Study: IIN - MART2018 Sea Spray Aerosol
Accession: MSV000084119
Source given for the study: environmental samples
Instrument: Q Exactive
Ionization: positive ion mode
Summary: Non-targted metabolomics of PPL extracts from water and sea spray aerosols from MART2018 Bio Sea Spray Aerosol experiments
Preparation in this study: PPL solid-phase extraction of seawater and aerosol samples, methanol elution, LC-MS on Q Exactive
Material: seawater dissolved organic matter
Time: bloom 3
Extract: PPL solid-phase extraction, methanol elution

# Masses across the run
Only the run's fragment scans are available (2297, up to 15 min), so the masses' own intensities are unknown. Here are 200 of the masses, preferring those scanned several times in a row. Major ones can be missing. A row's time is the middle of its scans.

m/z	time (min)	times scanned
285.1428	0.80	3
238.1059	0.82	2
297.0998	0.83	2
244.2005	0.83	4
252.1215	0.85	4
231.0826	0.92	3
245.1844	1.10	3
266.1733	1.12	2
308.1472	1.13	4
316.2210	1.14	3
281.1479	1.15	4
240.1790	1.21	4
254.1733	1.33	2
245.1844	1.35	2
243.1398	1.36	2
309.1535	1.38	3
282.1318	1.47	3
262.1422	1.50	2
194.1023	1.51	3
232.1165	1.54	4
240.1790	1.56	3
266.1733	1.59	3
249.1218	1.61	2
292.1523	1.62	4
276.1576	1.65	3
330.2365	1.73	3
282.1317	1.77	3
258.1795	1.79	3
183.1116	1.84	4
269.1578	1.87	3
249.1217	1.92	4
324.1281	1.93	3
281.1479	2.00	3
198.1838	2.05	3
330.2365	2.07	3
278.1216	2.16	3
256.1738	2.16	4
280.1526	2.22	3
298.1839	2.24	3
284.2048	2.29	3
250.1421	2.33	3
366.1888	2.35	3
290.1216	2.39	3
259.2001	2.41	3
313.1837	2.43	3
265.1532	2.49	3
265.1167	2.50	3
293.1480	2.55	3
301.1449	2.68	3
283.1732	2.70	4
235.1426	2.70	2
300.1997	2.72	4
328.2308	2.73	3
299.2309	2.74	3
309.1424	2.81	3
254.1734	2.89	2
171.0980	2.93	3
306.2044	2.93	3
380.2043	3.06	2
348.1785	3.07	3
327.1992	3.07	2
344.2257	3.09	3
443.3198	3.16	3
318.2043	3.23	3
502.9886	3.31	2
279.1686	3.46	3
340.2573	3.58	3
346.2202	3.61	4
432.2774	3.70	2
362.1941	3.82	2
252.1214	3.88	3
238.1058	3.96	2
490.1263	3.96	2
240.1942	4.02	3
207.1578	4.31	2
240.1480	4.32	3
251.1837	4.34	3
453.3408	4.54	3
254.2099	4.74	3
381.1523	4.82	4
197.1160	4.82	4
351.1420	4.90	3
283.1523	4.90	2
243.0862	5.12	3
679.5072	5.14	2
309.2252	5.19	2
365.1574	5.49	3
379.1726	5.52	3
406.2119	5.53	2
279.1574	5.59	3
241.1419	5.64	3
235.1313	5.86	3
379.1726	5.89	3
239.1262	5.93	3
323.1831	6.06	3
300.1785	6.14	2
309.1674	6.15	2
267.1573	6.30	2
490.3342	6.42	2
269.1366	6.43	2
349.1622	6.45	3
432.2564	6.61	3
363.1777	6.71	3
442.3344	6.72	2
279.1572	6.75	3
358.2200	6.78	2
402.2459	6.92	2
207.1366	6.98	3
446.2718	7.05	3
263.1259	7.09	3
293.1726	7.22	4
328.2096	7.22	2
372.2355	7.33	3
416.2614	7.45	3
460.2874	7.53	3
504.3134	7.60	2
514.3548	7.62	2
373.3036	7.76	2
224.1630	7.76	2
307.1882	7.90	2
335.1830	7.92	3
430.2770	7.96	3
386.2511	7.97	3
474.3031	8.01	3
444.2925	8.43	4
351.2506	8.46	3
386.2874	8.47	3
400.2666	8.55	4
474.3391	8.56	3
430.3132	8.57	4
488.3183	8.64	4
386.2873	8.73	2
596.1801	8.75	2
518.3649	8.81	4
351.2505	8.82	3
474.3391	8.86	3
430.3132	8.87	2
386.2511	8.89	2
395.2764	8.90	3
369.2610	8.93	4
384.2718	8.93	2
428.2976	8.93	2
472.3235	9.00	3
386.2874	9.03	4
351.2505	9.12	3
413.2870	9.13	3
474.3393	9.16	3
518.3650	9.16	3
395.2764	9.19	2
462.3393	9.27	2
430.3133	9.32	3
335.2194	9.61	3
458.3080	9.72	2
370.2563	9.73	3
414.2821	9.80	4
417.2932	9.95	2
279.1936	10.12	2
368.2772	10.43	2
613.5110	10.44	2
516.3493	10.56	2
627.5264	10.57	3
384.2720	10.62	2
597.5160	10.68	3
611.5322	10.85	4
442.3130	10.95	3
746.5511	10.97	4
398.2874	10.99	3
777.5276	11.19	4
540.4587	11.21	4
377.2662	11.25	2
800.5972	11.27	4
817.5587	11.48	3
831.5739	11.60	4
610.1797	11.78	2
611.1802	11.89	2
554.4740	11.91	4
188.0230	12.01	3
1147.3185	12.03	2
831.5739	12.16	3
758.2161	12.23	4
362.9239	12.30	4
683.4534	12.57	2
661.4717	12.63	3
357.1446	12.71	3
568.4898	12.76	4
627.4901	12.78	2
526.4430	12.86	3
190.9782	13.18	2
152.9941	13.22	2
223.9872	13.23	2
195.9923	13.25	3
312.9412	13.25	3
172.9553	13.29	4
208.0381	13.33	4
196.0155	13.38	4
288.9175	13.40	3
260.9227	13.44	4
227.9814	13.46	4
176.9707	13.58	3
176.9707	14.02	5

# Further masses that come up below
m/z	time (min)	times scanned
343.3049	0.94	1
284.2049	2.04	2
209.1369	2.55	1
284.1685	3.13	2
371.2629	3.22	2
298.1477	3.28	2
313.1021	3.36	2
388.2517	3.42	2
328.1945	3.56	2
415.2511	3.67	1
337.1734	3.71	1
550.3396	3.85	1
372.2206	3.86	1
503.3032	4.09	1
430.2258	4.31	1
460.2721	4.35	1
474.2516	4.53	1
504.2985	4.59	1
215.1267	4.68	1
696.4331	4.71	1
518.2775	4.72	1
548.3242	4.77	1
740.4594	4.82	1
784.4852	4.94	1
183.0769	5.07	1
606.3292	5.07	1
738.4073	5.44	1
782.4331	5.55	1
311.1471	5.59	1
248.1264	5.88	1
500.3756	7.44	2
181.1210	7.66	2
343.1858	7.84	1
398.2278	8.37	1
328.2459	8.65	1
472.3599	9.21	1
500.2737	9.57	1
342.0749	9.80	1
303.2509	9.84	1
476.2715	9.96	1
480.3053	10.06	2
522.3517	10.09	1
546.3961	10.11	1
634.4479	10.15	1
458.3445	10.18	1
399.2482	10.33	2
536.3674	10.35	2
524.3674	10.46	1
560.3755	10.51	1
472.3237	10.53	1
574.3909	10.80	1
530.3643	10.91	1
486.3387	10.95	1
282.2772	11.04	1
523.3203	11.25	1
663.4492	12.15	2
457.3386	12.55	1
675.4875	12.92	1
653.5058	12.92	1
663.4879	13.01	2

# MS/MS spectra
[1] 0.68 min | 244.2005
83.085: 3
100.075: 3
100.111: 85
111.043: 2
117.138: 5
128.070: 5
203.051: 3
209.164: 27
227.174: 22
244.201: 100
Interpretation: [M+H]+ of C12H25N3O2; best candidate, uncertain: N'-(6-aminohexyl)hexanediamide, NCCCCCCNC(=O)CCCCC(N)=O. (p = 0.52).
Peaks:
- 100.111 C6H14N+
- 117.138 C6H17N2+
- 128.070 C6H10NO2+
- 209.164 C12H21N2O+ (loss of H2O + NH3)
- 227.174 C12H23N2O2+ (loss of NH3)
- 244.201 C12H26N3O2+ (precursor)
Structure candidates for C12H25N3O2 [M+H]+, most likely first:
- N'-(6-aminohexyl)hexanediamide, NCCCCCCNC(=O)CCCCC(N)=O: 52%
- something else: 48%

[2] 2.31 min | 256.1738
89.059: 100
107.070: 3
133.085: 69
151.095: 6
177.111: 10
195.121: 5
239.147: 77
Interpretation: Best structure, with high confidence: pentaethylene glycol, OCCOCCOCCOCCOCCO (C10H22O6, [M+NH4]+). (p = 0.91). Likely class: Organooxygen compounds.
Peaks:
- 89.059 C4H9O2+ (*CCOCCO)
- 133.085 C6H13O3+ (*CCOCCOCCO)
- 151.095 C6H15O4+ (*OCCOCCOCCO)
- 177.111 C8H17O4+ (*CCOCCOCCOCCO)
- 195.121 C8H19O5+ (*OCCOCCOCCOCCO)
- 239.147 C10H23O6+ (loss of NH3)
Structure candidates for C10H22O6 [M+NH4]+, most likely first:
- pentaethylene glycol, OCCOCCOCCOCCOCCO: 91%
- something else: 9%

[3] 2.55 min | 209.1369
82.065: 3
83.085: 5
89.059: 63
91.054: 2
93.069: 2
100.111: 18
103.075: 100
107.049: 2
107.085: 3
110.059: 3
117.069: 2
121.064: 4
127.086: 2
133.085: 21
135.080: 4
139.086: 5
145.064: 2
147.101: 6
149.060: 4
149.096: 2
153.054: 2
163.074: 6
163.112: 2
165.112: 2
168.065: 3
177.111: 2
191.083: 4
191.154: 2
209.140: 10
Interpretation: Likely COCCOCCOCCOCCO (C9H20O5, [M+H]+). (p = 0.80). Likely class: Organooxygen compounds.
Peaks:
- 83.085 C6H11+
- 89.059 C4H9O2+
- 103.075 C5H11O2+ (*CCOCCOC)
- 133.085 C6H13O3+ (loss of C3H8O2)
- 147.101 C7H15O3+ (*CCOCCOCCOC)
Structure candidates for C9H20O5 [M+H]+, most likely first:
- COCCOCCOCCOCCO: 80%
- something else: 20%

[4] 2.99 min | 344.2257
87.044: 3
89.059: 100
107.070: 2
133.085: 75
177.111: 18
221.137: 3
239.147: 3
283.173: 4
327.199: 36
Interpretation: Best structure, with high confidence: heptaethylene glycol, OCCOCCOCCOCCOCCOCCOCCO (C14H30O8, [M+NH4]+). (p = 0.96). Likely class: Organooxygen compounds.
Peaks:
- 89.059 C4H9O2+ (*CCOCCO)
- 133.085 C6H13O3+ (*CCOCCOCCO)
- 177.111 C8H17O4+ (*CCOCCOCCOCCO)
- 327.199 C14H31O8+ (loss of NH3)
Structure candidates for C14H30O8 [M+NH4]+, most likely first:
- heptaethylene glycol, OCCOCCOCCOCCOCCOCCOCCO: 96%
- something else: 4%

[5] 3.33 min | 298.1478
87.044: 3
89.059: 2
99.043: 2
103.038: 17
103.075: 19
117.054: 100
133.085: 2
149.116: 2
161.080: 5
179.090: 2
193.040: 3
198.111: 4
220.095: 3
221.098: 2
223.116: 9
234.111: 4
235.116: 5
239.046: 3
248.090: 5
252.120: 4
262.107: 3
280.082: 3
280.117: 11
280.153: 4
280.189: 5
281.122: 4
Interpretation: [M+NH4]+ of C11H20O8; best candidate, uncertain: COC(=O)COCCOCCOCCOCC(=O)O. (p = 0.55).
Peaks:
- 103.038 C4H7O3+
- 103.075 C5H11O2+
- 117.054 C5H9O3+
- 161.080 C7H13O4+
- 223.116 C9H19O6+ (loss of C2H5NO2)
- 235.116 C10H19O6+ (loss of CH5NO2)
Structure candidates for C11H20O8 [M+NH4]+, most likely first:
- COC(=O)COCCOCCOCCOCC(=O)O: 55%
- something else: 45%

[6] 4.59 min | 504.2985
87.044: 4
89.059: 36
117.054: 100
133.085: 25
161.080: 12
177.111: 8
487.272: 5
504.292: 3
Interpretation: Likely COC(=O)COCCOCCOCCOCCOCCOCCOCCOCCOCCO (C21H42O12, [M+NH4]+). (p = 0.79).
Peaks:
- 89.059 C4H9O2+ (*CCOCCO)
- 117.054 C5H9O3+
- 133.085 C6H13O3+ (*CCOCCOCCO)
- 161.080 C7H13O4+
- 177.111 C8H17O4+ (*CCOCCOCCOCCO)
- 487.272 C21H43O12+ (loss of NH3)
- 504.292 C21H46NO12+ (precursor)
Structure candidates for C21H42O12 [M+NH4]+, most likely first:
- COC(=O)COCCOCCOCCOCCOCCOCCOCCOCCOCCO: 79%
- something else: 21%

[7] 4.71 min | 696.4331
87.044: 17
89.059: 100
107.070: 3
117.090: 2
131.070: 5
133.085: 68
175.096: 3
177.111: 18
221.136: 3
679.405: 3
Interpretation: Likely HO-PEG15-OH, OCCOCCOCCOCCOCCOCCOCCOCCOCCOCCOCCOCCOCCOCCOCCO (C30H62O16, [M+NH4]+). (p = 0.89). Likely class: Organooxygen compounds.
Peaks:
- 87.044 C4H7O2+
- 89.059 C4H9O2+ (*CCOCCO)
- 131.070 C6H11O3+
- 133.085 C6H13O3+ (*CCOCCOCCO)
- 177.111 C8H17O4+ (*CCOCCOCCOCCO)
Structure candidates for C30H62O16 [M+NH4]+, most likely first:
- HO-PEG15-OH, OCCOCCOCCOCCOCCOCCOCCOCCOCCOCCOCCOCCOCCOCCOCCO: 89%
- something else: 11%

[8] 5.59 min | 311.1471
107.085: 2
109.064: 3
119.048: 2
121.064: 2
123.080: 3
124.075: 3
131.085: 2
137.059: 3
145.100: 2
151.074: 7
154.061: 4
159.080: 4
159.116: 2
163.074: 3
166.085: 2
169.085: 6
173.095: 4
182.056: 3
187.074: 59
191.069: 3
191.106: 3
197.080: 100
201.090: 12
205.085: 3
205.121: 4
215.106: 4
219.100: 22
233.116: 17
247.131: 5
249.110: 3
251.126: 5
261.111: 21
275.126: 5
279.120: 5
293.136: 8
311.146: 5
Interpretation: [M+H]+ of C16H22O6; a weak lead is COC1=C(OC)C(=O)C(CCC(C)CCC(=O)O)=C(C)C1=O or something close to it. (p = 0.50).
Peaks:
- 151.074 C9H11O2+
- 159.080 C11H11O+
- 169.085 C9H13O3+
- 173.095 C12H13O+
- 197.080 C10H13O4+
- 201.090 C13H13O2+
- 219.100 C13H15O3+ (loss of C3H8O3)
- 233.116 C14H17O3+ (loss of C2H6O3)
- 247.131 C15H19O3+ (loss of CH2O2 + H2O)
- 251.126 C14H19O4+ (loss of C2H4O2)
- 261.111 C15H17O4+
- 275.126 C16H19O4+ (loss of 2 H2O)
- 279.120 C15H19O5+ (loss of CH4O)
- 293.136 C16H21O5+ (loss of H2O)
- 311.146 C16H23O6+ (precursor)
Structure candidates for C16H22O6 [M+H]+, most likely first:
- COC1=C(OC)C(=O)C(CCC(C)CCC(=O)O)=C(C)C1=O: 21%
- something else: 79%

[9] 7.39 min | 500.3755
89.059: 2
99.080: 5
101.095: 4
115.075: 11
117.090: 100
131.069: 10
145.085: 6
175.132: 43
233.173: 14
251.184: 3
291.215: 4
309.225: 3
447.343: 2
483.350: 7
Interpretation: Likely PPG (8), CC(O)COC(C)COC(C)COC(C)COC(C)COC(C)COC(C)COC(C)CO (C24H50O9, [M+NH4]+). (p = 0.77). Likely class: Organooxygen compounds.
Peaks:
- 99.080 C6H11O+
- 115.075 C6H11O2+
- 117.090 C6H13O2+
- 131.069 C6H11O3+
- 145.085 C7H13O3+
- 175.132 C9H19O3+
- 233.173 C12H25O4+
- 483.350 C24H51O9+ (loss of NH3)
Structure candidates for C24H50O9 [M+NH4]+, most likely first:
- PPG (8), CC(O)COC(C)COC(C)COC(C)COC(C)COC(C)COC(C)COC(C)CO: 77%
- OCCCOCCCOCCCOCCCOCCCOCCCOCCCOCCCO: 5%
- CC(O)COC(C)COC(C)COC(C)COCC(C)OCC(C)OCC(C)OCC(C)O: 4%
- something else: 14%

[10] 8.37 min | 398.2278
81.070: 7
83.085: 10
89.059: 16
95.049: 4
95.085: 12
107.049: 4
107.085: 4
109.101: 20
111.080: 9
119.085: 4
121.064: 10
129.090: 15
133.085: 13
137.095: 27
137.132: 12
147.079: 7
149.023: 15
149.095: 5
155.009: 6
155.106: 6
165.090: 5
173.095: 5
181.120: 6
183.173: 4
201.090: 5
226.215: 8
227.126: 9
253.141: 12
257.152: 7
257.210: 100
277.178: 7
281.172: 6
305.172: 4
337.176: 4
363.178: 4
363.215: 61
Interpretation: LPE 12:0, C17H36NO7P, [M+H]+; lysophosphatidylethanolamine by its class-specific fragments. The spectrum gives chain length, not branching or attachment site.
Peaks:
- 81.070 C6H9+
- 83.085 C6H11+
- 89.059 C4H9O2+
- 95.049 C6H7O+
- 95.085 C7H11+
- 107.085 C8H11+
- 109.101 C8H13+
- 111.080 C7H11O+
- 119.085 C9H11+
- 121.064 C8H9O+
- 129.090 C7H13O2+
- 133.085 C6H13O3+
- 137.095 C9H13O+
- 137.132 C10H17+
- 147.079 C10H11O+
- 149.023 C8H5O3+
- 149.095 C10H13O+
- 155.009 C3H8O5P+
- 155.106 C9H15O2+
- 165.090 C10H13O2+
- 173.095 C12H13O+
- 181.120 C11H17O2+
- 183.173 C12H23O+
- 201.090 C13H13O2+
- 226.215 C14H28NO+
- 253.141 C14H21O4+
- 257.210 C15H29O3+
- 281.172 C16H25O4+
- 337.176 C15H30O6P+ (loss of C2H7NO)

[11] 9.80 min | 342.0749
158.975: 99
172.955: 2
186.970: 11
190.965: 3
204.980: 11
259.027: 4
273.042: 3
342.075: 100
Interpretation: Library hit: Propiconazole; C15H17Cl2N3O2; [M+H]+; CCCC1COC(Cn2cncn2)(c2ccc(Cl)cc2Cl)O1. No standard was run, so an isomer is possible.
Peaks:
- 158.975 C7H5Cl2+
- 172.955 C7H3Cl2O+
- 186.970 C8H5Cl2O+
- 190.965 C7H5Cl2O2+
- 204.980 C8H7Cl2O2+
- 259.027 C12H13Cl2O2+ (*C1(c2ccc(Cl)cc2Cl)OCC(CCC)O1)
- 273.042 C13H15Cl2O2+ (*CC1(c2ccc(Cl)cc2Cl)OCC(CCC)O1)
- 342.075 C15H18Cl2N3O2+ (precursor)

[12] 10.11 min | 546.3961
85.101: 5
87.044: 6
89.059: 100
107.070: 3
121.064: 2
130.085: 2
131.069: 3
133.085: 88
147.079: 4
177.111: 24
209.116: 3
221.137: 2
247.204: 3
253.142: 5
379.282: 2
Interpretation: [M+NH4]+ of C29H52O8; a weak lead is CCCCCCCCCc1ccc(OCCOCCOCCOCCOCCOCCOCCO)cc1 or something close to it. (p = 0.51).
Peaks:
- 85.101 C6H13+
- 87.044 C4H7O2+
- 253.142 C14H21O4+
Structure candidates for C29H52O8 [M+NH4]+, most likely first:
- CCCCCCCCCc1ccc(OCCOCCOCCOCCOCCOCCOCCO)cc1: 21%
- CCCCCCC(C)(C)c1ccc(OCCOCCOCCOCCOCCOCCOCCO)cc1: 18%
- something else: 61%

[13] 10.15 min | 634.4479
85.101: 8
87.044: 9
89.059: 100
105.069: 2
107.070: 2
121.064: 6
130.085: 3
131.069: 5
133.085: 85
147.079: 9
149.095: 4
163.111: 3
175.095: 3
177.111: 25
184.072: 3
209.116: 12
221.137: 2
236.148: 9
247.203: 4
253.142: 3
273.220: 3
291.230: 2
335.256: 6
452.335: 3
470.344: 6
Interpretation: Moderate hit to Nonoxynol-9, CCCCCCCCCc1ccc(OCCOCCOCCOCCOCCOCCOCCOCCOCCO)cc1; C33H60O10 as [M+NH4]+. The formula is firmer than the structure. Belongs to Benzenoids / Phenol ethers.
Peaks:
- 85.101 C6H13+
- 87.044 C4H7O2+
- 89.059 C4H9O2+
- 107.070 C4H11O3+
- 121.064 C8H9O+
- 131.069 C6H11O3+
- 133.085 C6H13O3+
- 147.079 C10H11O+
- 149.095 C10H13O+
- 163.111 C11H15O+
- 175.095 C8H15O4+
- 177.111 C8H17O4+
- 209.116 C12H17O3+
- 221.137 C10H21O5+
- 247.203 C17H27O+
- 273.220 C19H29O+
- 291.230 C19H31O2+
- 335.256 C21H35O3+

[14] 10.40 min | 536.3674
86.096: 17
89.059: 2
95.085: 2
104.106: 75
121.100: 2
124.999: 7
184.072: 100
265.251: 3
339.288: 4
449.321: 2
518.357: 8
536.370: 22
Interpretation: lysophosphatidylcholine; LPC 19:1; C27H54NO7P; [M+H]+. The chain is known only by its carbons and double bonds.
Peaks:
- 86.096 C5H12N+
- 104.106 C5H14NO+
- 124.999 C2H6O4P+
- 184.072 C5H15NO4P+
- 339.288 C21H39O3+
- 518.357 C27H53NO6P+ (loss of H2O)
- 536.370 C27H55NO7P+ (precursor)

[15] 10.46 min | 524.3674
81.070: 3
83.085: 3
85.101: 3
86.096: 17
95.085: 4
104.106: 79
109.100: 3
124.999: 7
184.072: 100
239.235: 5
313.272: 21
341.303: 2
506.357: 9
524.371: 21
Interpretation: Lipid: LPC 18:0 (C26H54NO7P, [M+H]+).
Peaks:
- 86.096 C5H12N+
- 95.085 C7H11+
- 104.106 C5H14NO+
- 124.999 C2H6O4P+
- 184.072 C5H15NO4P+
- 239.235 C16H31O+
- 313.272 C19H37O3+
- 506.357 C26H53NO6P+ (loss of H2O)
- 524.371 C26H55NO7P+ (precursor)

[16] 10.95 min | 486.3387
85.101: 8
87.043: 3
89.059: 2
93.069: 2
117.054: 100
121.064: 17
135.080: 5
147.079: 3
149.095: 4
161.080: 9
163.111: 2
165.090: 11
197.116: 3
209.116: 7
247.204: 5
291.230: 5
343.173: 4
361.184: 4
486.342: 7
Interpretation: [M+NH4]+ of C26H44O7; a weak lead is CCCCCCCCCc1ccc(OCCOCCOCCOCCOCC(=O)OC)cc1 or something close to it. (p = 0.51).
Peaks:
- 85.101 C6H13+
- 117.054 C5H9O3+
- 121.064 C8H9O+
- 135.080 C9H11O+
- 149.095 C10H13O+
- 161.080 C7H13O4+
- 165.090 C10H13O2+
- 209.116 C12H17O3+
- 247.204 C17H27O+
- 291.230 C19H31O2+
- 343.173 C17H27O7+
- 486.342 C26H48NO7+ (precursor)

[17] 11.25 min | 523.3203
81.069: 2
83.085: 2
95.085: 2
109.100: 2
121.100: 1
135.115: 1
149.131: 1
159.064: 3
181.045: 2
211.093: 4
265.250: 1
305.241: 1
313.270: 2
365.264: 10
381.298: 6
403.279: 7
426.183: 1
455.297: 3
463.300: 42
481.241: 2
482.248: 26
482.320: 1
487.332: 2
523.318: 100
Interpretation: [M+Na]+ of C27H48O8; a weak lead is 2,3-diacetyloxypropyl 12-acetyloxyoctadecanoate, CCCCCCC(CCCCCCCCCCC(=O)OCC(COC(C)=O)OC(C)=O)OC(C)=O or something close to it. (p = 0.51).
Peaks:
- 81.069 C6H9+
- 95.085 C7H11+
- 109.100 C8H13+
- 159.064 C7H11O4+
- 181.045 C7H10NaO4+
- 211.093 C9H16NaO4+
- 365.264 C20H38NaO4+
- 381.298 C23H41O4+
- 403.279 C23H40NaO4+
- 455.297 C25H43O7+ (loss of C2H5NaO)
- 463.300 C25H44NaO6+ (loss of C2H4O2)
- 523.318 C27H48NaO8+ (precursor)
Structure candidates for C27H48O8 [M+Na]+, most likely first:
- 2,3-diacetyloxypropyl 12-acetyloxyoctadecanoate, CCCCCCC(CCCCCCCCCCC(=O)OCC(COC(C)=O)OC(C)=O)OC(C)=O: 34%
- CCCCCCCC(CCCCCCCCCC(=O)OCC(COC(C)=O)OC(C)=O)OC(C)=O: 8%
- 1,3-diacetyloxypropan-2-yl 9-acetyloxyoctadecanoate, CCCCCCCCCC(CCCCCCCC(=O)OC(COC(C)=O)COC(C)=O)OC(C)=O: 5%
- 2,3-diacetyloxypropyl 3-acetyloxyoctadecanoate, CCCCCCCCCCCCCCCC(CC(=O)OCC(COC(C)=O)OC(C)=O)OC(C)=O: 5%
- 1,3-diacetyloxypropan-2-yl 12-acetyloxyoctadecanoate, CCCCCCC(CCCCCCCCCCC(=O)OC(COC(C)=O)COC(C)=O)OC(C)=O: 5%
- something else: 43%

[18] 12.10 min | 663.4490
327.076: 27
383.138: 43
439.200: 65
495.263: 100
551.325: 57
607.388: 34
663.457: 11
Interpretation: Putatively Tris(2,4-di-tert-butylphenyl)phosphate (C42H63O4P, [M+H]+): CC(C)(C)c1ccc(OP(=O)(Oc2ccc(C(C)(C)C)cc2C(C)(C)C)Oc2ccc(C(C)(C)C)cc2C(C)(C)C)c(C(C)(C)C)c1 Stereochemistry is not determined. Class: Organic phosphoric acids and derivatives.
Peaks:
- 383.138 C22H24O4P+
- 439.200 C26H32O4P+
- 495.263 C30H40O4P+
- 551.325 C34H48O4P+
- 607.388 C38H56O4P+ (loss of C4H8)
- 663.457 C42H64O4P+ (precursor)

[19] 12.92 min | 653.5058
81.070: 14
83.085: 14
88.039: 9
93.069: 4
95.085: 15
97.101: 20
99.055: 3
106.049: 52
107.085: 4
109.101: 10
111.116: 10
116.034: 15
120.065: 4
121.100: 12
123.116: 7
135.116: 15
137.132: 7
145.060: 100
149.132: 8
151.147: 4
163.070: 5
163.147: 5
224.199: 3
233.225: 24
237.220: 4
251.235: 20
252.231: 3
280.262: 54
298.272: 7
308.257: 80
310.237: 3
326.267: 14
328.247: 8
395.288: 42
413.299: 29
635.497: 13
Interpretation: [M+H]+ of C37H68N2O7; a weak lead is CCCCCC=CCCCCCCCC(=O)OC(CCCCCCCC)CCCCCCCC(=O)NCC(=O)NC(CO)C(=O)O or something close to it. (p = 0.53). Likely class: Carboxylic acids and derivatives.
Peaks:
- 81.070 C6H9+
- 83.085 C6H11+
- 88.039 C3H6NO2+
- 93.069 C7H9+
- 95.085 C7H11+
- 97.101 C7H13+
- 106.049 C3H8NO3+
- 109.101 C8H13+
- 111.116 C8H15+
- 116.034 C4H6NO3+
- 121.100 C9H13+
- 123.116 C9H15+
- 135.116 C10H15+
- 137.132 C10H17+
- 145.060 C5H9N2O3+
- 149.132 C11H17+
- 163.070 C5H11N2O4+
- 163.147 C12H19+
- 233.225 C17H29+
- 251.235 C17H31O+
- 280.262 C18H34NO+
- 298.272 C18H36NO2+
- 308.257 C19H34NO2+
- 326.267 C19H36NO3+
- 328.247 C18H34NO4+
- 395.288 C22H39N2O4+
- 413.299 C22H41N2O5+
- 635.497 C37H67N2O6+ (loss of H2O)

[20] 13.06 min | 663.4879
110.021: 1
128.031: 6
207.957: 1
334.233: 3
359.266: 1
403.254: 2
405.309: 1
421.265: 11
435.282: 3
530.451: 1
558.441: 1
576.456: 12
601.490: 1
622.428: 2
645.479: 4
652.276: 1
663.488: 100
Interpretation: [M+Na]+ of C36H68N2O7; a weak lead is Topostin D (D640), CCCCCCCCCCCCCC(CC(=O)NCC(=O)NC(CO)C(=O)O)OC(=O)CCCCCCCCCCCC(C)C or something close to it. (p = 0.52). Likely class: Carboxylic acids and derivatives.
Peaks:
- 110.021 C3H5NNaO2+
- 128.031 C3H7NNaO3+
- 334.233 C18H33NNaO3+
- 359.266 C22H35N2O2+
- 403.254 C21H36N2NaO4+
- 405.309 C24H41N2O3+
- 421.265 C21H38N2NaO5+
- 530.451 C32H61NNaO3+
- 576.456 C33H63NNaO5+ (loss of C3H5NO2)
- 645.479 C36H66N2NaO6+ (loss of H2O)
- 663.488 C36H68N2NaO7+ (precursor)

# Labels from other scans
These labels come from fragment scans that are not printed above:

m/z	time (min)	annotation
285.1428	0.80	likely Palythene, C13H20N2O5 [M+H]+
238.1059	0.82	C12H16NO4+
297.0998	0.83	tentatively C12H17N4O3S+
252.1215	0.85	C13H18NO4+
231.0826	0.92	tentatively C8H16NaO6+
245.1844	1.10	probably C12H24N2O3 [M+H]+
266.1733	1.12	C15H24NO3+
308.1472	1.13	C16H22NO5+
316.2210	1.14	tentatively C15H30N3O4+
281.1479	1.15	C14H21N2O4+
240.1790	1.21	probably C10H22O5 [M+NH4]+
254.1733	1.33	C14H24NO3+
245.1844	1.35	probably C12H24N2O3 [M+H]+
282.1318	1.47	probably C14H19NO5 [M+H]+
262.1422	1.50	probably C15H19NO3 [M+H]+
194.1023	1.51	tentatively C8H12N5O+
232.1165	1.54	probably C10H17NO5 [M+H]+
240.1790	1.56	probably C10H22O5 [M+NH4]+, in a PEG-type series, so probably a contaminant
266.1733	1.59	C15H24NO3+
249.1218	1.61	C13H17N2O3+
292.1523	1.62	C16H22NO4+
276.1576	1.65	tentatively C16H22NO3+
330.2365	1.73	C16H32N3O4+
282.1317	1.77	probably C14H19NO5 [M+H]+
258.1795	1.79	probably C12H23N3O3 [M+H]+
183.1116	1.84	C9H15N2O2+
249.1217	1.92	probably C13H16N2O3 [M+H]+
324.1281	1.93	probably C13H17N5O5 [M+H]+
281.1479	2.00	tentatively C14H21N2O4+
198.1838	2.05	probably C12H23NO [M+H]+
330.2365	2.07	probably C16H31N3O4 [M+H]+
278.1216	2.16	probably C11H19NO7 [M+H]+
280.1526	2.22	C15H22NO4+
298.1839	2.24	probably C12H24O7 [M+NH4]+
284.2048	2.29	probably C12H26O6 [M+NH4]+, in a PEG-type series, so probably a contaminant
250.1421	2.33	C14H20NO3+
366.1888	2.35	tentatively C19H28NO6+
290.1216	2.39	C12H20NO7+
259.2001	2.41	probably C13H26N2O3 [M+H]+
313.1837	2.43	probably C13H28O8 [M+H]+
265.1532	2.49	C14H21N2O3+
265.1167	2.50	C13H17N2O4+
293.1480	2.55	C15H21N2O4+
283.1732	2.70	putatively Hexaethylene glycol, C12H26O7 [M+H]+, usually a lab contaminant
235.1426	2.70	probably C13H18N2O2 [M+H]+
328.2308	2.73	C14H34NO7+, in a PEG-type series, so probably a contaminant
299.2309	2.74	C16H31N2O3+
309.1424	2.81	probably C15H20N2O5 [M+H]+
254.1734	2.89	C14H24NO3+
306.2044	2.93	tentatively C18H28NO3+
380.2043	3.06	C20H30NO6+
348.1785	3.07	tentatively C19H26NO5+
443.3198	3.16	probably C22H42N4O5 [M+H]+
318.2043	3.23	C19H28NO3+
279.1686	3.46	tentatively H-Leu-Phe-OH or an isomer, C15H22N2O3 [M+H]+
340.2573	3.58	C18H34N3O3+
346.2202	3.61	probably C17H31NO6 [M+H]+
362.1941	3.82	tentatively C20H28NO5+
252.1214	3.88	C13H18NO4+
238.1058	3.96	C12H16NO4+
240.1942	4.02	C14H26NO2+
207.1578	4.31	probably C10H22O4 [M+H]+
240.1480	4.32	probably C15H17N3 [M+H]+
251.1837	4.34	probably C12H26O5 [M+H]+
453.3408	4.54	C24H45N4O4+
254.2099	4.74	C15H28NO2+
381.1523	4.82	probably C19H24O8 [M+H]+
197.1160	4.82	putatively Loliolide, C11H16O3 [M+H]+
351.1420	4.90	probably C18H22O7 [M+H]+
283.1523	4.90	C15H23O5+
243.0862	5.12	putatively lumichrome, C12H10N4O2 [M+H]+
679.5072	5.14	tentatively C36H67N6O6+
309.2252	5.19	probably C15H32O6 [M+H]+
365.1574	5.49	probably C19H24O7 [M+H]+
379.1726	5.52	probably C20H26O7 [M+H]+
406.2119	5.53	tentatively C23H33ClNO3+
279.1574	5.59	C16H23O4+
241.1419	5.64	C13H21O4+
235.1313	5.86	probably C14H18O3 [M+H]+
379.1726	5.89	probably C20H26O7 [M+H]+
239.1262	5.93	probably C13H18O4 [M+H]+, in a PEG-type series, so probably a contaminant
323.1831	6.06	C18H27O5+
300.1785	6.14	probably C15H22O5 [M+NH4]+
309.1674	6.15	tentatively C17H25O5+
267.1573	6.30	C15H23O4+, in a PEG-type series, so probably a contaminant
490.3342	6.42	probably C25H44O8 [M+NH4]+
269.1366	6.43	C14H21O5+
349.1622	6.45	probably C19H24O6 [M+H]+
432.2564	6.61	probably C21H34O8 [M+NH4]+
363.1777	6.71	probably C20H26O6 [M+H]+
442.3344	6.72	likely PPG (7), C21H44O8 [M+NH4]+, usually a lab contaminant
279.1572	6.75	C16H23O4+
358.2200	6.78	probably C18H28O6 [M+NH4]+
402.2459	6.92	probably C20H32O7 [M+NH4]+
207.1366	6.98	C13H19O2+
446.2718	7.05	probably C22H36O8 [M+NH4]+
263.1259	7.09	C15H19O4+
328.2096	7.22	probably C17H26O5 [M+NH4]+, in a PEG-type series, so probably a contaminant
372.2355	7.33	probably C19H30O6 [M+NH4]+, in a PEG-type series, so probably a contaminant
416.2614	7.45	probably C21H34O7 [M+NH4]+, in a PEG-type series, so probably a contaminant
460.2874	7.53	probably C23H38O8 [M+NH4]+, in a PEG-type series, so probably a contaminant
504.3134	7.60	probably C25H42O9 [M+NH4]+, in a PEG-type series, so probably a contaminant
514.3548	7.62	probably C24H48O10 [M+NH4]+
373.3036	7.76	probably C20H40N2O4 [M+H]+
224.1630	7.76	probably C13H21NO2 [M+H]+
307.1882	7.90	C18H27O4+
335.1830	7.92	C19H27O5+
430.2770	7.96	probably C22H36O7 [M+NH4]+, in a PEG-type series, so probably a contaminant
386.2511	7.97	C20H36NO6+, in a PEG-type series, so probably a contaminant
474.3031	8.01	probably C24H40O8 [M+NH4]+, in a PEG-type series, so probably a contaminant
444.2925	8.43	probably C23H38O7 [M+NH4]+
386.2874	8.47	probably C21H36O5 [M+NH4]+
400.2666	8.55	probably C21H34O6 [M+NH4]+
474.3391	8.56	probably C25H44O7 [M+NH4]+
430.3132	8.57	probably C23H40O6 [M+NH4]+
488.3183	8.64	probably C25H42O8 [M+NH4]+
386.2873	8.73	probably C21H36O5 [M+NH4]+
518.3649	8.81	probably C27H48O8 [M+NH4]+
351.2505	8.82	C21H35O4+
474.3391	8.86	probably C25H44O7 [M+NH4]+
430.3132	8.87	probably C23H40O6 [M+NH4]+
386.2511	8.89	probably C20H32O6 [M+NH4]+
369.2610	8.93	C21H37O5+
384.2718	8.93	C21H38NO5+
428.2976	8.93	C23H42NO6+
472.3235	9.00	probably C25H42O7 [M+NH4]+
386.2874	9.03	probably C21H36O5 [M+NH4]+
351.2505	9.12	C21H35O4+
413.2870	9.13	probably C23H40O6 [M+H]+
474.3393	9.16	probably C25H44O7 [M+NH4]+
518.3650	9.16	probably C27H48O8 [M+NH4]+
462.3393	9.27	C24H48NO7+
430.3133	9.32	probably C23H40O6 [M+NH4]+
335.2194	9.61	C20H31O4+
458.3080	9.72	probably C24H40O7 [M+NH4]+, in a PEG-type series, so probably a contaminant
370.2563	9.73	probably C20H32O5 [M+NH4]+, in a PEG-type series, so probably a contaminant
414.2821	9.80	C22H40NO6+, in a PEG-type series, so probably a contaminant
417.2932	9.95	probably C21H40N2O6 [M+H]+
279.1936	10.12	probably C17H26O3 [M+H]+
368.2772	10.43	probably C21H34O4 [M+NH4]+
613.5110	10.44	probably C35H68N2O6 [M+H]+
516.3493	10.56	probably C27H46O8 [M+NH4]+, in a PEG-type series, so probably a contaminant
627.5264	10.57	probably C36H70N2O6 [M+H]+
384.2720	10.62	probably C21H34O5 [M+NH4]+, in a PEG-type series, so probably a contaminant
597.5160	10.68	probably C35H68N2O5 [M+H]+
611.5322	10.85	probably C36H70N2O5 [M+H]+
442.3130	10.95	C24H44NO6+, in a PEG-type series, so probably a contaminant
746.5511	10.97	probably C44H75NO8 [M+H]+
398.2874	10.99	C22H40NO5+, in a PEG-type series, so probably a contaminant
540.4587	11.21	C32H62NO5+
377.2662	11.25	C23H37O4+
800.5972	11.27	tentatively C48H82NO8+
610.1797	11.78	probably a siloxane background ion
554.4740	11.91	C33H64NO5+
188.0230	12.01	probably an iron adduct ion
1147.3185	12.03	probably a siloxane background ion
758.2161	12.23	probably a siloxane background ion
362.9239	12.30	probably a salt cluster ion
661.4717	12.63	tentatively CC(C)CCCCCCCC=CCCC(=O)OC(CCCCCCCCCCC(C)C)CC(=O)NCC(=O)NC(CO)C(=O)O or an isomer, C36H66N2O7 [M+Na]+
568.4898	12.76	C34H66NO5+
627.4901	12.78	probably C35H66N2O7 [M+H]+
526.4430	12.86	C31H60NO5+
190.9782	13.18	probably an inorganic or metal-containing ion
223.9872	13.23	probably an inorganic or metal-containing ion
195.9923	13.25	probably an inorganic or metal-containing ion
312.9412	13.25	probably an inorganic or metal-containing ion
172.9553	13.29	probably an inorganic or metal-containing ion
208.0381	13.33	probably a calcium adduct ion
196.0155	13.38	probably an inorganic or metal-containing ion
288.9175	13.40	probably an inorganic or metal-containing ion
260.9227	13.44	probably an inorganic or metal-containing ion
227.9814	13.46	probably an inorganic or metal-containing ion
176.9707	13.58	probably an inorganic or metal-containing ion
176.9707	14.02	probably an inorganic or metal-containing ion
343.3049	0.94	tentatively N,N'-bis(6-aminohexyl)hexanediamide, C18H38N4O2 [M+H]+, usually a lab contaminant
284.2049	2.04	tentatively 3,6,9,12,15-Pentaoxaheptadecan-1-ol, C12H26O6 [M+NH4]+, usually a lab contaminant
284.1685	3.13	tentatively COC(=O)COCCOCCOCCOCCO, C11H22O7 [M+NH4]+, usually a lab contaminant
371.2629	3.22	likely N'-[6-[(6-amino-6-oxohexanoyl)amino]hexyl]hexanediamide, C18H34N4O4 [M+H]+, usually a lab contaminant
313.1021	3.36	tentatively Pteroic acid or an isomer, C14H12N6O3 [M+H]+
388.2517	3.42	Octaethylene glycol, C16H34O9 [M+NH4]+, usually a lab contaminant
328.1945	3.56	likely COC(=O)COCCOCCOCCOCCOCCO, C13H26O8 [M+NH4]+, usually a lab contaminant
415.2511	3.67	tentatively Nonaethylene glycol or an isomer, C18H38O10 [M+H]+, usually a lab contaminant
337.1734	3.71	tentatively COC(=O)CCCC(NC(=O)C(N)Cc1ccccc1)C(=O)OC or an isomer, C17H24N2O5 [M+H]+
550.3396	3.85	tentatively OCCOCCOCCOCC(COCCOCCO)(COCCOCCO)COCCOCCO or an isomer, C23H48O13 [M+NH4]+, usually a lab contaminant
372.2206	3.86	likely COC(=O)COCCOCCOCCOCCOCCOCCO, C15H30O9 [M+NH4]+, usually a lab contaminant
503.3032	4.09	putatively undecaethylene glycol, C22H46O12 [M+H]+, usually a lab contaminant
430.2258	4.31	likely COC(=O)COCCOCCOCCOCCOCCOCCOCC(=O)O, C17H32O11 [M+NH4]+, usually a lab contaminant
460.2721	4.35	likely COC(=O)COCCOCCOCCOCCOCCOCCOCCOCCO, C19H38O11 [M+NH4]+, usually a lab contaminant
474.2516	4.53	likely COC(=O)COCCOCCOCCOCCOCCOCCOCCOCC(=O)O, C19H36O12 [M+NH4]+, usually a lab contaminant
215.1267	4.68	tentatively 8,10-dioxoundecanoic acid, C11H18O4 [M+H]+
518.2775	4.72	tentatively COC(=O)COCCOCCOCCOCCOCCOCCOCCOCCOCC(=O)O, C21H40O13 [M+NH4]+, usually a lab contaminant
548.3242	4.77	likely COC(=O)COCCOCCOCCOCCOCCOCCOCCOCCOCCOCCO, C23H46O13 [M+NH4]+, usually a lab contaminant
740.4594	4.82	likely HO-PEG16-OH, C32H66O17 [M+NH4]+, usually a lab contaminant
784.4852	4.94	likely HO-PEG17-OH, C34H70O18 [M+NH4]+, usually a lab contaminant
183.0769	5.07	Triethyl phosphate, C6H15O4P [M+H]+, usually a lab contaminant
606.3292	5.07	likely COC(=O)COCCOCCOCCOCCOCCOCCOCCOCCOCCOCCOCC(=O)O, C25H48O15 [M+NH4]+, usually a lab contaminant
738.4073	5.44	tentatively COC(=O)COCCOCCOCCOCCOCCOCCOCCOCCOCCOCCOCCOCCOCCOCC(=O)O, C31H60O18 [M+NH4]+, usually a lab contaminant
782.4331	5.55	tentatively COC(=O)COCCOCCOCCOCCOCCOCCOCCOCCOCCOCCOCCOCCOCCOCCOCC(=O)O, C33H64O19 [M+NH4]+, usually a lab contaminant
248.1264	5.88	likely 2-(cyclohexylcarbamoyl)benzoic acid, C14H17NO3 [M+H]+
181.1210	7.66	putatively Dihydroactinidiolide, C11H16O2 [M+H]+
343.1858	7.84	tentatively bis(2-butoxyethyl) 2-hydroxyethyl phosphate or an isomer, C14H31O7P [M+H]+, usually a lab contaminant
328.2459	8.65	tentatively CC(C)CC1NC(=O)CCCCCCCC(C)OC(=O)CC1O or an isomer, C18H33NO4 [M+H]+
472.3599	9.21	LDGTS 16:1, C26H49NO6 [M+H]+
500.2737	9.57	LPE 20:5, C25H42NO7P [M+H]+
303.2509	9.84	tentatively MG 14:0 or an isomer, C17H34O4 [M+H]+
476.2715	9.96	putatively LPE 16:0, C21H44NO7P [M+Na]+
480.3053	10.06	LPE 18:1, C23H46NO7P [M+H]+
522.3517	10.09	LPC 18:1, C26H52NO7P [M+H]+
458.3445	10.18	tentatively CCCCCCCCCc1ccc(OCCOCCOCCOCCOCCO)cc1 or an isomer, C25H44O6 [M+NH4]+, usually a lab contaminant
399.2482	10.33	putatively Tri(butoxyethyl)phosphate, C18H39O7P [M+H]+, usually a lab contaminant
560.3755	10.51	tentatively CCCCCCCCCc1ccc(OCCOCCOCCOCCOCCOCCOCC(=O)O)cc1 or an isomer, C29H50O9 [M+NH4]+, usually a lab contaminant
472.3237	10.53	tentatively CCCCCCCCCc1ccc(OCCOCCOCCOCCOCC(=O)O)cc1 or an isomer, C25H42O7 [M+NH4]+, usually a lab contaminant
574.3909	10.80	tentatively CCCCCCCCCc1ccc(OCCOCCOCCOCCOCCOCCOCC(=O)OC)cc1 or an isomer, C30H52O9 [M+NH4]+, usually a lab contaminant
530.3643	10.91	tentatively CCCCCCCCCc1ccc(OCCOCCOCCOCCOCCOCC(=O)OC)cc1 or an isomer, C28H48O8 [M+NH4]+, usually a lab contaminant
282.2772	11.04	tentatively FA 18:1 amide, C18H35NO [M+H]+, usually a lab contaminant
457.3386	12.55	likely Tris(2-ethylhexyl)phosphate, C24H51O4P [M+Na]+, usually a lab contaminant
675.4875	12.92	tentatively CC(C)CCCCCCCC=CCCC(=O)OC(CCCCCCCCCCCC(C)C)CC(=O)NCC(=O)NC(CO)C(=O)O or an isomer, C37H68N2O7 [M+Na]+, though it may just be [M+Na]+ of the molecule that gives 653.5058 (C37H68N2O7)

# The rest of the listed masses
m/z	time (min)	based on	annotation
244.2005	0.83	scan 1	tentatively N'-(6-aminohexyl)hexanediamide, C12H25N3O2 [M+H]+, usually a lab contaminant
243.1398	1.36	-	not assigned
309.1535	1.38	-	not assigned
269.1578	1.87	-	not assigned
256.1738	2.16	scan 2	pentaethylene glycol, C10H22O6 [M+NH4]+, usually a lab contaminant
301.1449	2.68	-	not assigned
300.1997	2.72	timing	probably [M+NH4]+ of the molecule that gives 283.1732 (putatively Hexaethylene glycol), usually a lab contaminant
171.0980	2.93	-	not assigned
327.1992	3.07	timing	probably [M+H]+ of the molecule that gives 344.2257 (heptaethylene glycol), usually a lab contaminant
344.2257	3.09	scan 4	heptaethylene glycol, C14H30O8 [M+NH4]+, usually a lab contaminant
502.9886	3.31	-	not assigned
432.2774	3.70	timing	probably [M+NH4]+ of the molecule that gives 415.2511 (tentatively Nonaethylene glycol or an isomer), usually a lab contaminant
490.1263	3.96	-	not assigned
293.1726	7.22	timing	probably [M+H-H2O]+ of the molecule that gives 328.2096 (C17H26O5), in a PEG-type series, so probably a contaminant
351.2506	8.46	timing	probably [M+H-H2O]+ of the molecule that gives 386.2874 (C21H36O5)
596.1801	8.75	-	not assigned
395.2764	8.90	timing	probably [M+H-H2O]+ of the molecule that gives 430.3132 (C23H40O6)
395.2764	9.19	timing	probably [M+H-H2O]+ of the molecule that gives 413.2870 (C23H40O6)
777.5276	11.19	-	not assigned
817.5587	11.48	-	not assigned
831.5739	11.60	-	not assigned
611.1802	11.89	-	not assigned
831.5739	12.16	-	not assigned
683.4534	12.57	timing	probably [M+2Na-H]+ of the molecule that gives 661.4717 (C36H66N2O7)
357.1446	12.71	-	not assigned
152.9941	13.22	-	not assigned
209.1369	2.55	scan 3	likely COCCOCCOCCOCCO, C9H20O5 [M+H]+, usually a lab contaminant
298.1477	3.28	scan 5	tentatively COC(=O)COCCOCCOCCOCC(=O)O, C11H20O8 [M+NH4]+, usually a lab contaminant
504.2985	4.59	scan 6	likely COC(=O)COCCOCCOCCOCCOCCOCCOCCOCCOCCO, C21H42O12 [M+NH4]+, usually a lab contaminant
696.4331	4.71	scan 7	likely HO-PEG15-OH, C30H62O16 [M+NH4]+, usually a lab contaminant
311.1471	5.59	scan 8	tentatively COC1=C(OC)C(=O)C(CCC(C)CCC(=O)O)=C(C)C1=O or an isomer, C16H22O6 [M+H]+
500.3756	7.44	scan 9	likely PPG (8), C24H50O9 [M+NH4]+, usually a lab contaminant
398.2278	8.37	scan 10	LPE 12:0, C17H36NO7P [M+H]+
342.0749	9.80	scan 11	putatively Propiconazole, C15H17Cl2N3O2 [M+H]+
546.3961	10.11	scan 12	tentatively CCCCCCCCCc1ccc(OCCOCCOCCOCCOCCOCCOCCO)cc1 or an isomer, C29H52O8 [M+NH4]+, usually a lab contaminant
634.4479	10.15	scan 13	tentatively Nonoxynol-9 or an isomer, C33H60O10 [M+NH4]+, usually a lab contaminant
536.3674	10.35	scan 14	LPC 19:1, C27H54NO7P [M+H]+
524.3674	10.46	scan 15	LPC 18:0, C26H54NO7P [M+H]+
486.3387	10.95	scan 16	tentatively CCCCCCCCCc1ccc(OCCOCCOCCOCCOCC(=O)OC)cc1 or an isomer, C26H44O7 [M+NH4]+, usually a lab contaminant
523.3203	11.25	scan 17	tentatively 2,3-diacetyloxypropyl 12-acetyloxyoctadecanoate or an isomer, C27H48O8 [M+Na]+
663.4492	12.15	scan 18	putatively Tris(2,4-di-tert-butylphenyl)phosphate, C42H63O4P [M+H]+, usually a lab contaminant
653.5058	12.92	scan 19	tentatively CCCCCC=CCCCCCCCC(=O)OC(CCCCCCCC)CCCCCCCC(=O)NCC(=O)NC(CO)C(=O)O or an isomer, C37H68N2O7 [M+H]+
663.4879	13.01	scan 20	tentatively Topostin D (D640) or an isomer, C36H68N2O7 [M+Na]+

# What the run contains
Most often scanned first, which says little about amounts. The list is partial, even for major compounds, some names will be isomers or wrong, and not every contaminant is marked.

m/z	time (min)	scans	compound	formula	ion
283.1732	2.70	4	putatively Hexaethylene glycol, usually a lab contaminant	C12H26O7	[M+H]+
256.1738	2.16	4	pentaethylene glycol, usually a lab contaminant	C10H22O6	[M+NH4]+
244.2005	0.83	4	tentatively N'-(6-aminohexyl)hexanediamide, usually a lab contaminant	C12H25N3O2	[M+H]+
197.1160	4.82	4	putatively Loliolide	C11H16O3	[M+H]+
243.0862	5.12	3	putatively lumichrome	C12H10N4O2	[M+H]+
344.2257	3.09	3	heptaethylene glycol, usually a lab contaminant	C14H30O8	[M+NH4]+
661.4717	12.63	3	tentatively CC(C)CCCCCCCC=CCCC(=O)OC(CCCCCCCCCCC(C)C)CC(=O)NCC(=O)NC(CO)C(=O)O or an isomer	C36H66N2O7	[M+Na]+
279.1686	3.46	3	tentatively H-Leu-Phe-OH or an isomer	C15H22N2O3	[M+H]+
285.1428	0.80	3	likely Palythene	C13H20N2O5	[M+H]+
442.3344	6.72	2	likely PPG (7), usually a lab contaminant	C21H44O8	[M+NH4]+
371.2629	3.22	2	likely N'-[6-[(6-amino-6-oxohexanoyl)amino]hexyl]hexanediamide, usually a lab contaminant	C18H34N4O4	[M+H]+
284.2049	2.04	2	tentatively 3,6,9,12,15-Pentaoxaheptadecan-1-ol, usually a lab contaminant	C12H26O6	[M+NH4]+
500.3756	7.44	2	likely PPG (8), usually a lab contaminant	C24H50O9	[M+NH4]+
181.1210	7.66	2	putatively Dihydroactinidiolide	C11H16O2	[M+H]+
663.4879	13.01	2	tentatively Topostin D (D640) or an isomer	C36H68N2O7	[M+Na]+
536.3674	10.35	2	LPC 19:1	C27H54NO7P	[M+H]+
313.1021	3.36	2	tentatively Pteroic acid or an isomer	C14H12N6O3	[M+H]+
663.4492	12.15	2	putatively Tris(2,4-di-tert-butylphenyl)phosphate, usually a lab contaminant	C42H63O4P	[M+H]+
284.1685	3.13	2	tentatively COC(=O)COCCOCCOCCOCCO, usually a lab contaminant	C11H22O7	[M+NH4]+
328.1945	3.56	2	likely COC(=O)COCCOCCOCCOCCOCCO, usually a lab contaminant	C13H26O8	[M+NH4]+
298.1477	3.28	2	tentatively COC(=O)COCCOCCOCCOCC(=O)O, usually a lab contaminant	C11H20O8	[M+NH4]+
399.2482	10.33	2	putatively Tri(butoxyethyl)phosphate, usually a lab contaminant	C18H39O7P	[M+H]+
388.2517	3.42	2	Octaethylene glycol, usually a lab contaminant	C16H34O9	[M+NH4]+
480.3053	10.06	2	LPE 18:1	C23H46NO7P	[M+H]+
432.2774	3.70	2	tentatively Nonaethylene glycol or an isomer, usually a lab contaminant	C18H38O10	probably [M+NH4]+
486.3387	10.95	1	tentatively CCCCCCCCCc1ccc(OCCOCCOCCOCCOCC(=O)OC)cc1 or an isomer, usually a lab contaminant	C26H44O7	[M+NH4]+
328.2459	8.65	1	tentatively CC(C)CC1NC(=O)CCCCCCCC(C)OC(=O)CC1O or an isomer	C18H33NO4	[M+H]+
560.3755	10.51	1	tentatively CCCCCCCCCc1ccc(OCCOCCOCCOCCOCCOCCOCC(=O)O)cc1 or an isomer, usually a lab contaminant	C29H50O9	[M+NH4]+
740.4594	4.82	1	likely HO-PEG16-OH, usually a lab contaminant	C32H66O17	[M+NH4]+
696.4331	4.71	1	likely HO-PEG15-OH, usually a lab contaminant	C30H62O16	[M+NH4]+
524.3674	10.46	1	LPC 18:0	C26H54NO7P	[M+H]+
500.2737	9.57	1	LPE 20:5	C25H42NO7P	[M+H]+
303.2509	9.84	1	tentatively MG 14:0 or an isomer	C17H34O4	[M+H]+
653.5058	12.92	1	tentatively CCCCCC=CCCCCCCCC(=O)OC(CCCCCCCC)CCCCCCCC(=O)NCC(=O)NC(CO)C(=O)O or an isomer	C37H68N2O7	[M+H]+
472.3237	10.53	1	tentatively CCCCCCCCCc1ccc(OCCOCCOCCOCCOCC(=O)O)cc1 or an isomer, usually a lab contaminant	C25H42O7	[M+NH4]+
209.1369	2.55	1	likely COCCOCCOCCOCCO, usually a lab contaminant	C9H20O5	[M+H]+
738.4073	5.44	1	tentatively COC(=O)COCCOCCOCCOCCOCCOCCOCCOCCOCCOCCOCCOCCOCCOCC(=O)O, usually a lab contaminant	C31H60O18	[M+NH4]+
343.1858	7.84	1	tentatively bis(2-butoxyethyl) 2-hydroxyethyl phosphate or an isomer, usually a lab contaminant	C14H31O7P	[M+H]+
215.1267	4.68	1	tentatively 8,10-dioxoundecanoic acid	C11H18O4	[M+H]+
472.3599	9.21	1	LDGTS 16:1	C26H49NO6	[M+H]+
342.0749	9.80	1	putatively Propiconazole	C15H17Cl2N3O2	[M+H]+
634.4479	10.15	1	tentatively Nonoxynol-9 or an isomer, usually a lab contaminant	C33H60O10	[M+NH4]+
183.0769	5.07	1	Triethyl phosphate, usually a lab contaminant	C6H15O4P	[M+H]+
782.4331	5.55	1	tentatively COC(=O)COCCOCCOCCOCCOCCOCCOCCOCCOCCOCCOCCOCCOCCOCCOCC(=O)O, usually a lab contaminant	C33H64O19	[M+NH4]+
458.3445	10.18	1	tentatively CCCCCCCCCc1ccc(OCCOCCOCCOCCOCCO)cc1 or an isomer, usually a lab contaminant	C25H44O6	[M+NH4]+
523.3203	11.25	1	tentatively 2,3-diacetyloxypropyl 12-acetyloxyoctadecanoate or an isomer	C27H48O8	[M+Na]+
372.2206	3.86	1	likely COC(=O)COCCOCCOCCOCCOCCOCCO, usually a lab contaminant	C15H30O9	[M+NH4]+
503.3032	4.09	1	putatively undecaethylene glycol, usually a lab contaminant	C22H46O12	[M+H]+
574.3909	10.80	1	tentatively CCCCCCCCCc1ccc(OCCOCCOCCOCCOCCOCCOCC(=O)OC)cc1 or an isomer, usually a lab contaminant	C30H52O9	[M+NH4]+
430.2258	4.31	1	likely COC(=O)COCCOCCOCCOCCOCCOCCOCC(=O)O, usually a lab contaminant	C17H32O11	[M+NH4]+
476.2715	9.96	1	putatively LPE 16:0	C21H44NO7P	[M+Na]+
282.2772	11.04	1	tentatively FA 18:1 amide, usually a lab contaminant	C18H35NO	[M+H]+
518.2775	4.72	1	tentatively COC(=O)COCCOCCOCCOCCOCCOCCOCCOCCOCC(=O)O, usually a lab contaminant	C21H40O13	[M+NH4]+
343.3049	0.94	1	tentatively N,N'-bis(6-aminohexyl)hexanediamide, usually a lab contaminant	C18H38N4O2	[M+H]+
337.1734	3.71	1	tentatively COC(=O)CCCC(NC(=O)C(N)Cc1ccccc1)C(=O)OC or an isomer	C17H24N2O5	[M+H]+
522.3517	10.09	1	LPC 18:1	C26H52NO7P	[M+H]+
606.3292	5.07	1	likely COC(=O)COCCOCCOCCOCCOCCOCCOCCOCCOCCOCCOCC(=O)O, usually a lab contaminant	C25H48O15	[M+NH4]+
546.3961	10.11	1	tentatively CCCCCCCCCc1ccc(OCCOCCOCCOCCOCCOCCOCCO)cc1 or an isomer, usually a lab contaminant	C29H52O8	[M+NH4]+
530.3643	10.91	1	tentatively CCCCCCCCCc1ccc(OCCOCCOCCOCCOCCOCC(=O)OC)cc1 or an isomer, usually a lab contaminant	C28H48O8	[M+NH4]+
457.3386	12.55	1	likely Tris(2-ethylhexyl)phosphate, usually a lab contaminant	C24H51O4P	[M+Na]+
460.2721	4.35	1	likely COC(=O)COCCOCCOCCOCCOCCOCCOCCOCCO, usually a lab contaminant	C19H38O11	[M+NH4]+
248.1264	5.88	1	likely 2-(cyclohexylcarbamoyl)benzoic acid	C14H17NO3	[M+H]+
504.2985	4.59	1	likely COC(=O)COCCOCCOCCOCCOCCOCCOCCOCCOCCO, usually a lab contaminant	C21H42O12	[M+NH4]+
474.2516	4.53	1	likely COC(=O)COCCOCCOCCOCCOCCOCCOCCOCC(=O)O, usually a lab contaminant	C19H36O12	[M+NH4]+
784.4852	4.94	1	likely HO-PEG17-OH, usually a lab contaminant	C34H70O18	[M+NH4]+
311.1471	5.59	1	tentatively COC1=C(OC)C(=O)C(CCC(C)CCC(=O)O)=C(C)C1=O or an isomer	C16H22O6	[M+H]+
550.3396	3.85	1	tentatively OCCOCCOCCOCC(COCCOCCO)(COCCOCCO)COCCOCCO or an isomer, usually a lab contaminant	C23H48O13	[M+NH4]+
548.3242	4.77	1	likely COC(=O)COCCOCCOCCOCCOCCOCCOCCOCCOCCOCCO, usually a lab contaminant	C23H46O13	[M+NH4]+
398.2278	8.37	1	LPE 12:0	C17H36NO7P	[M+H]+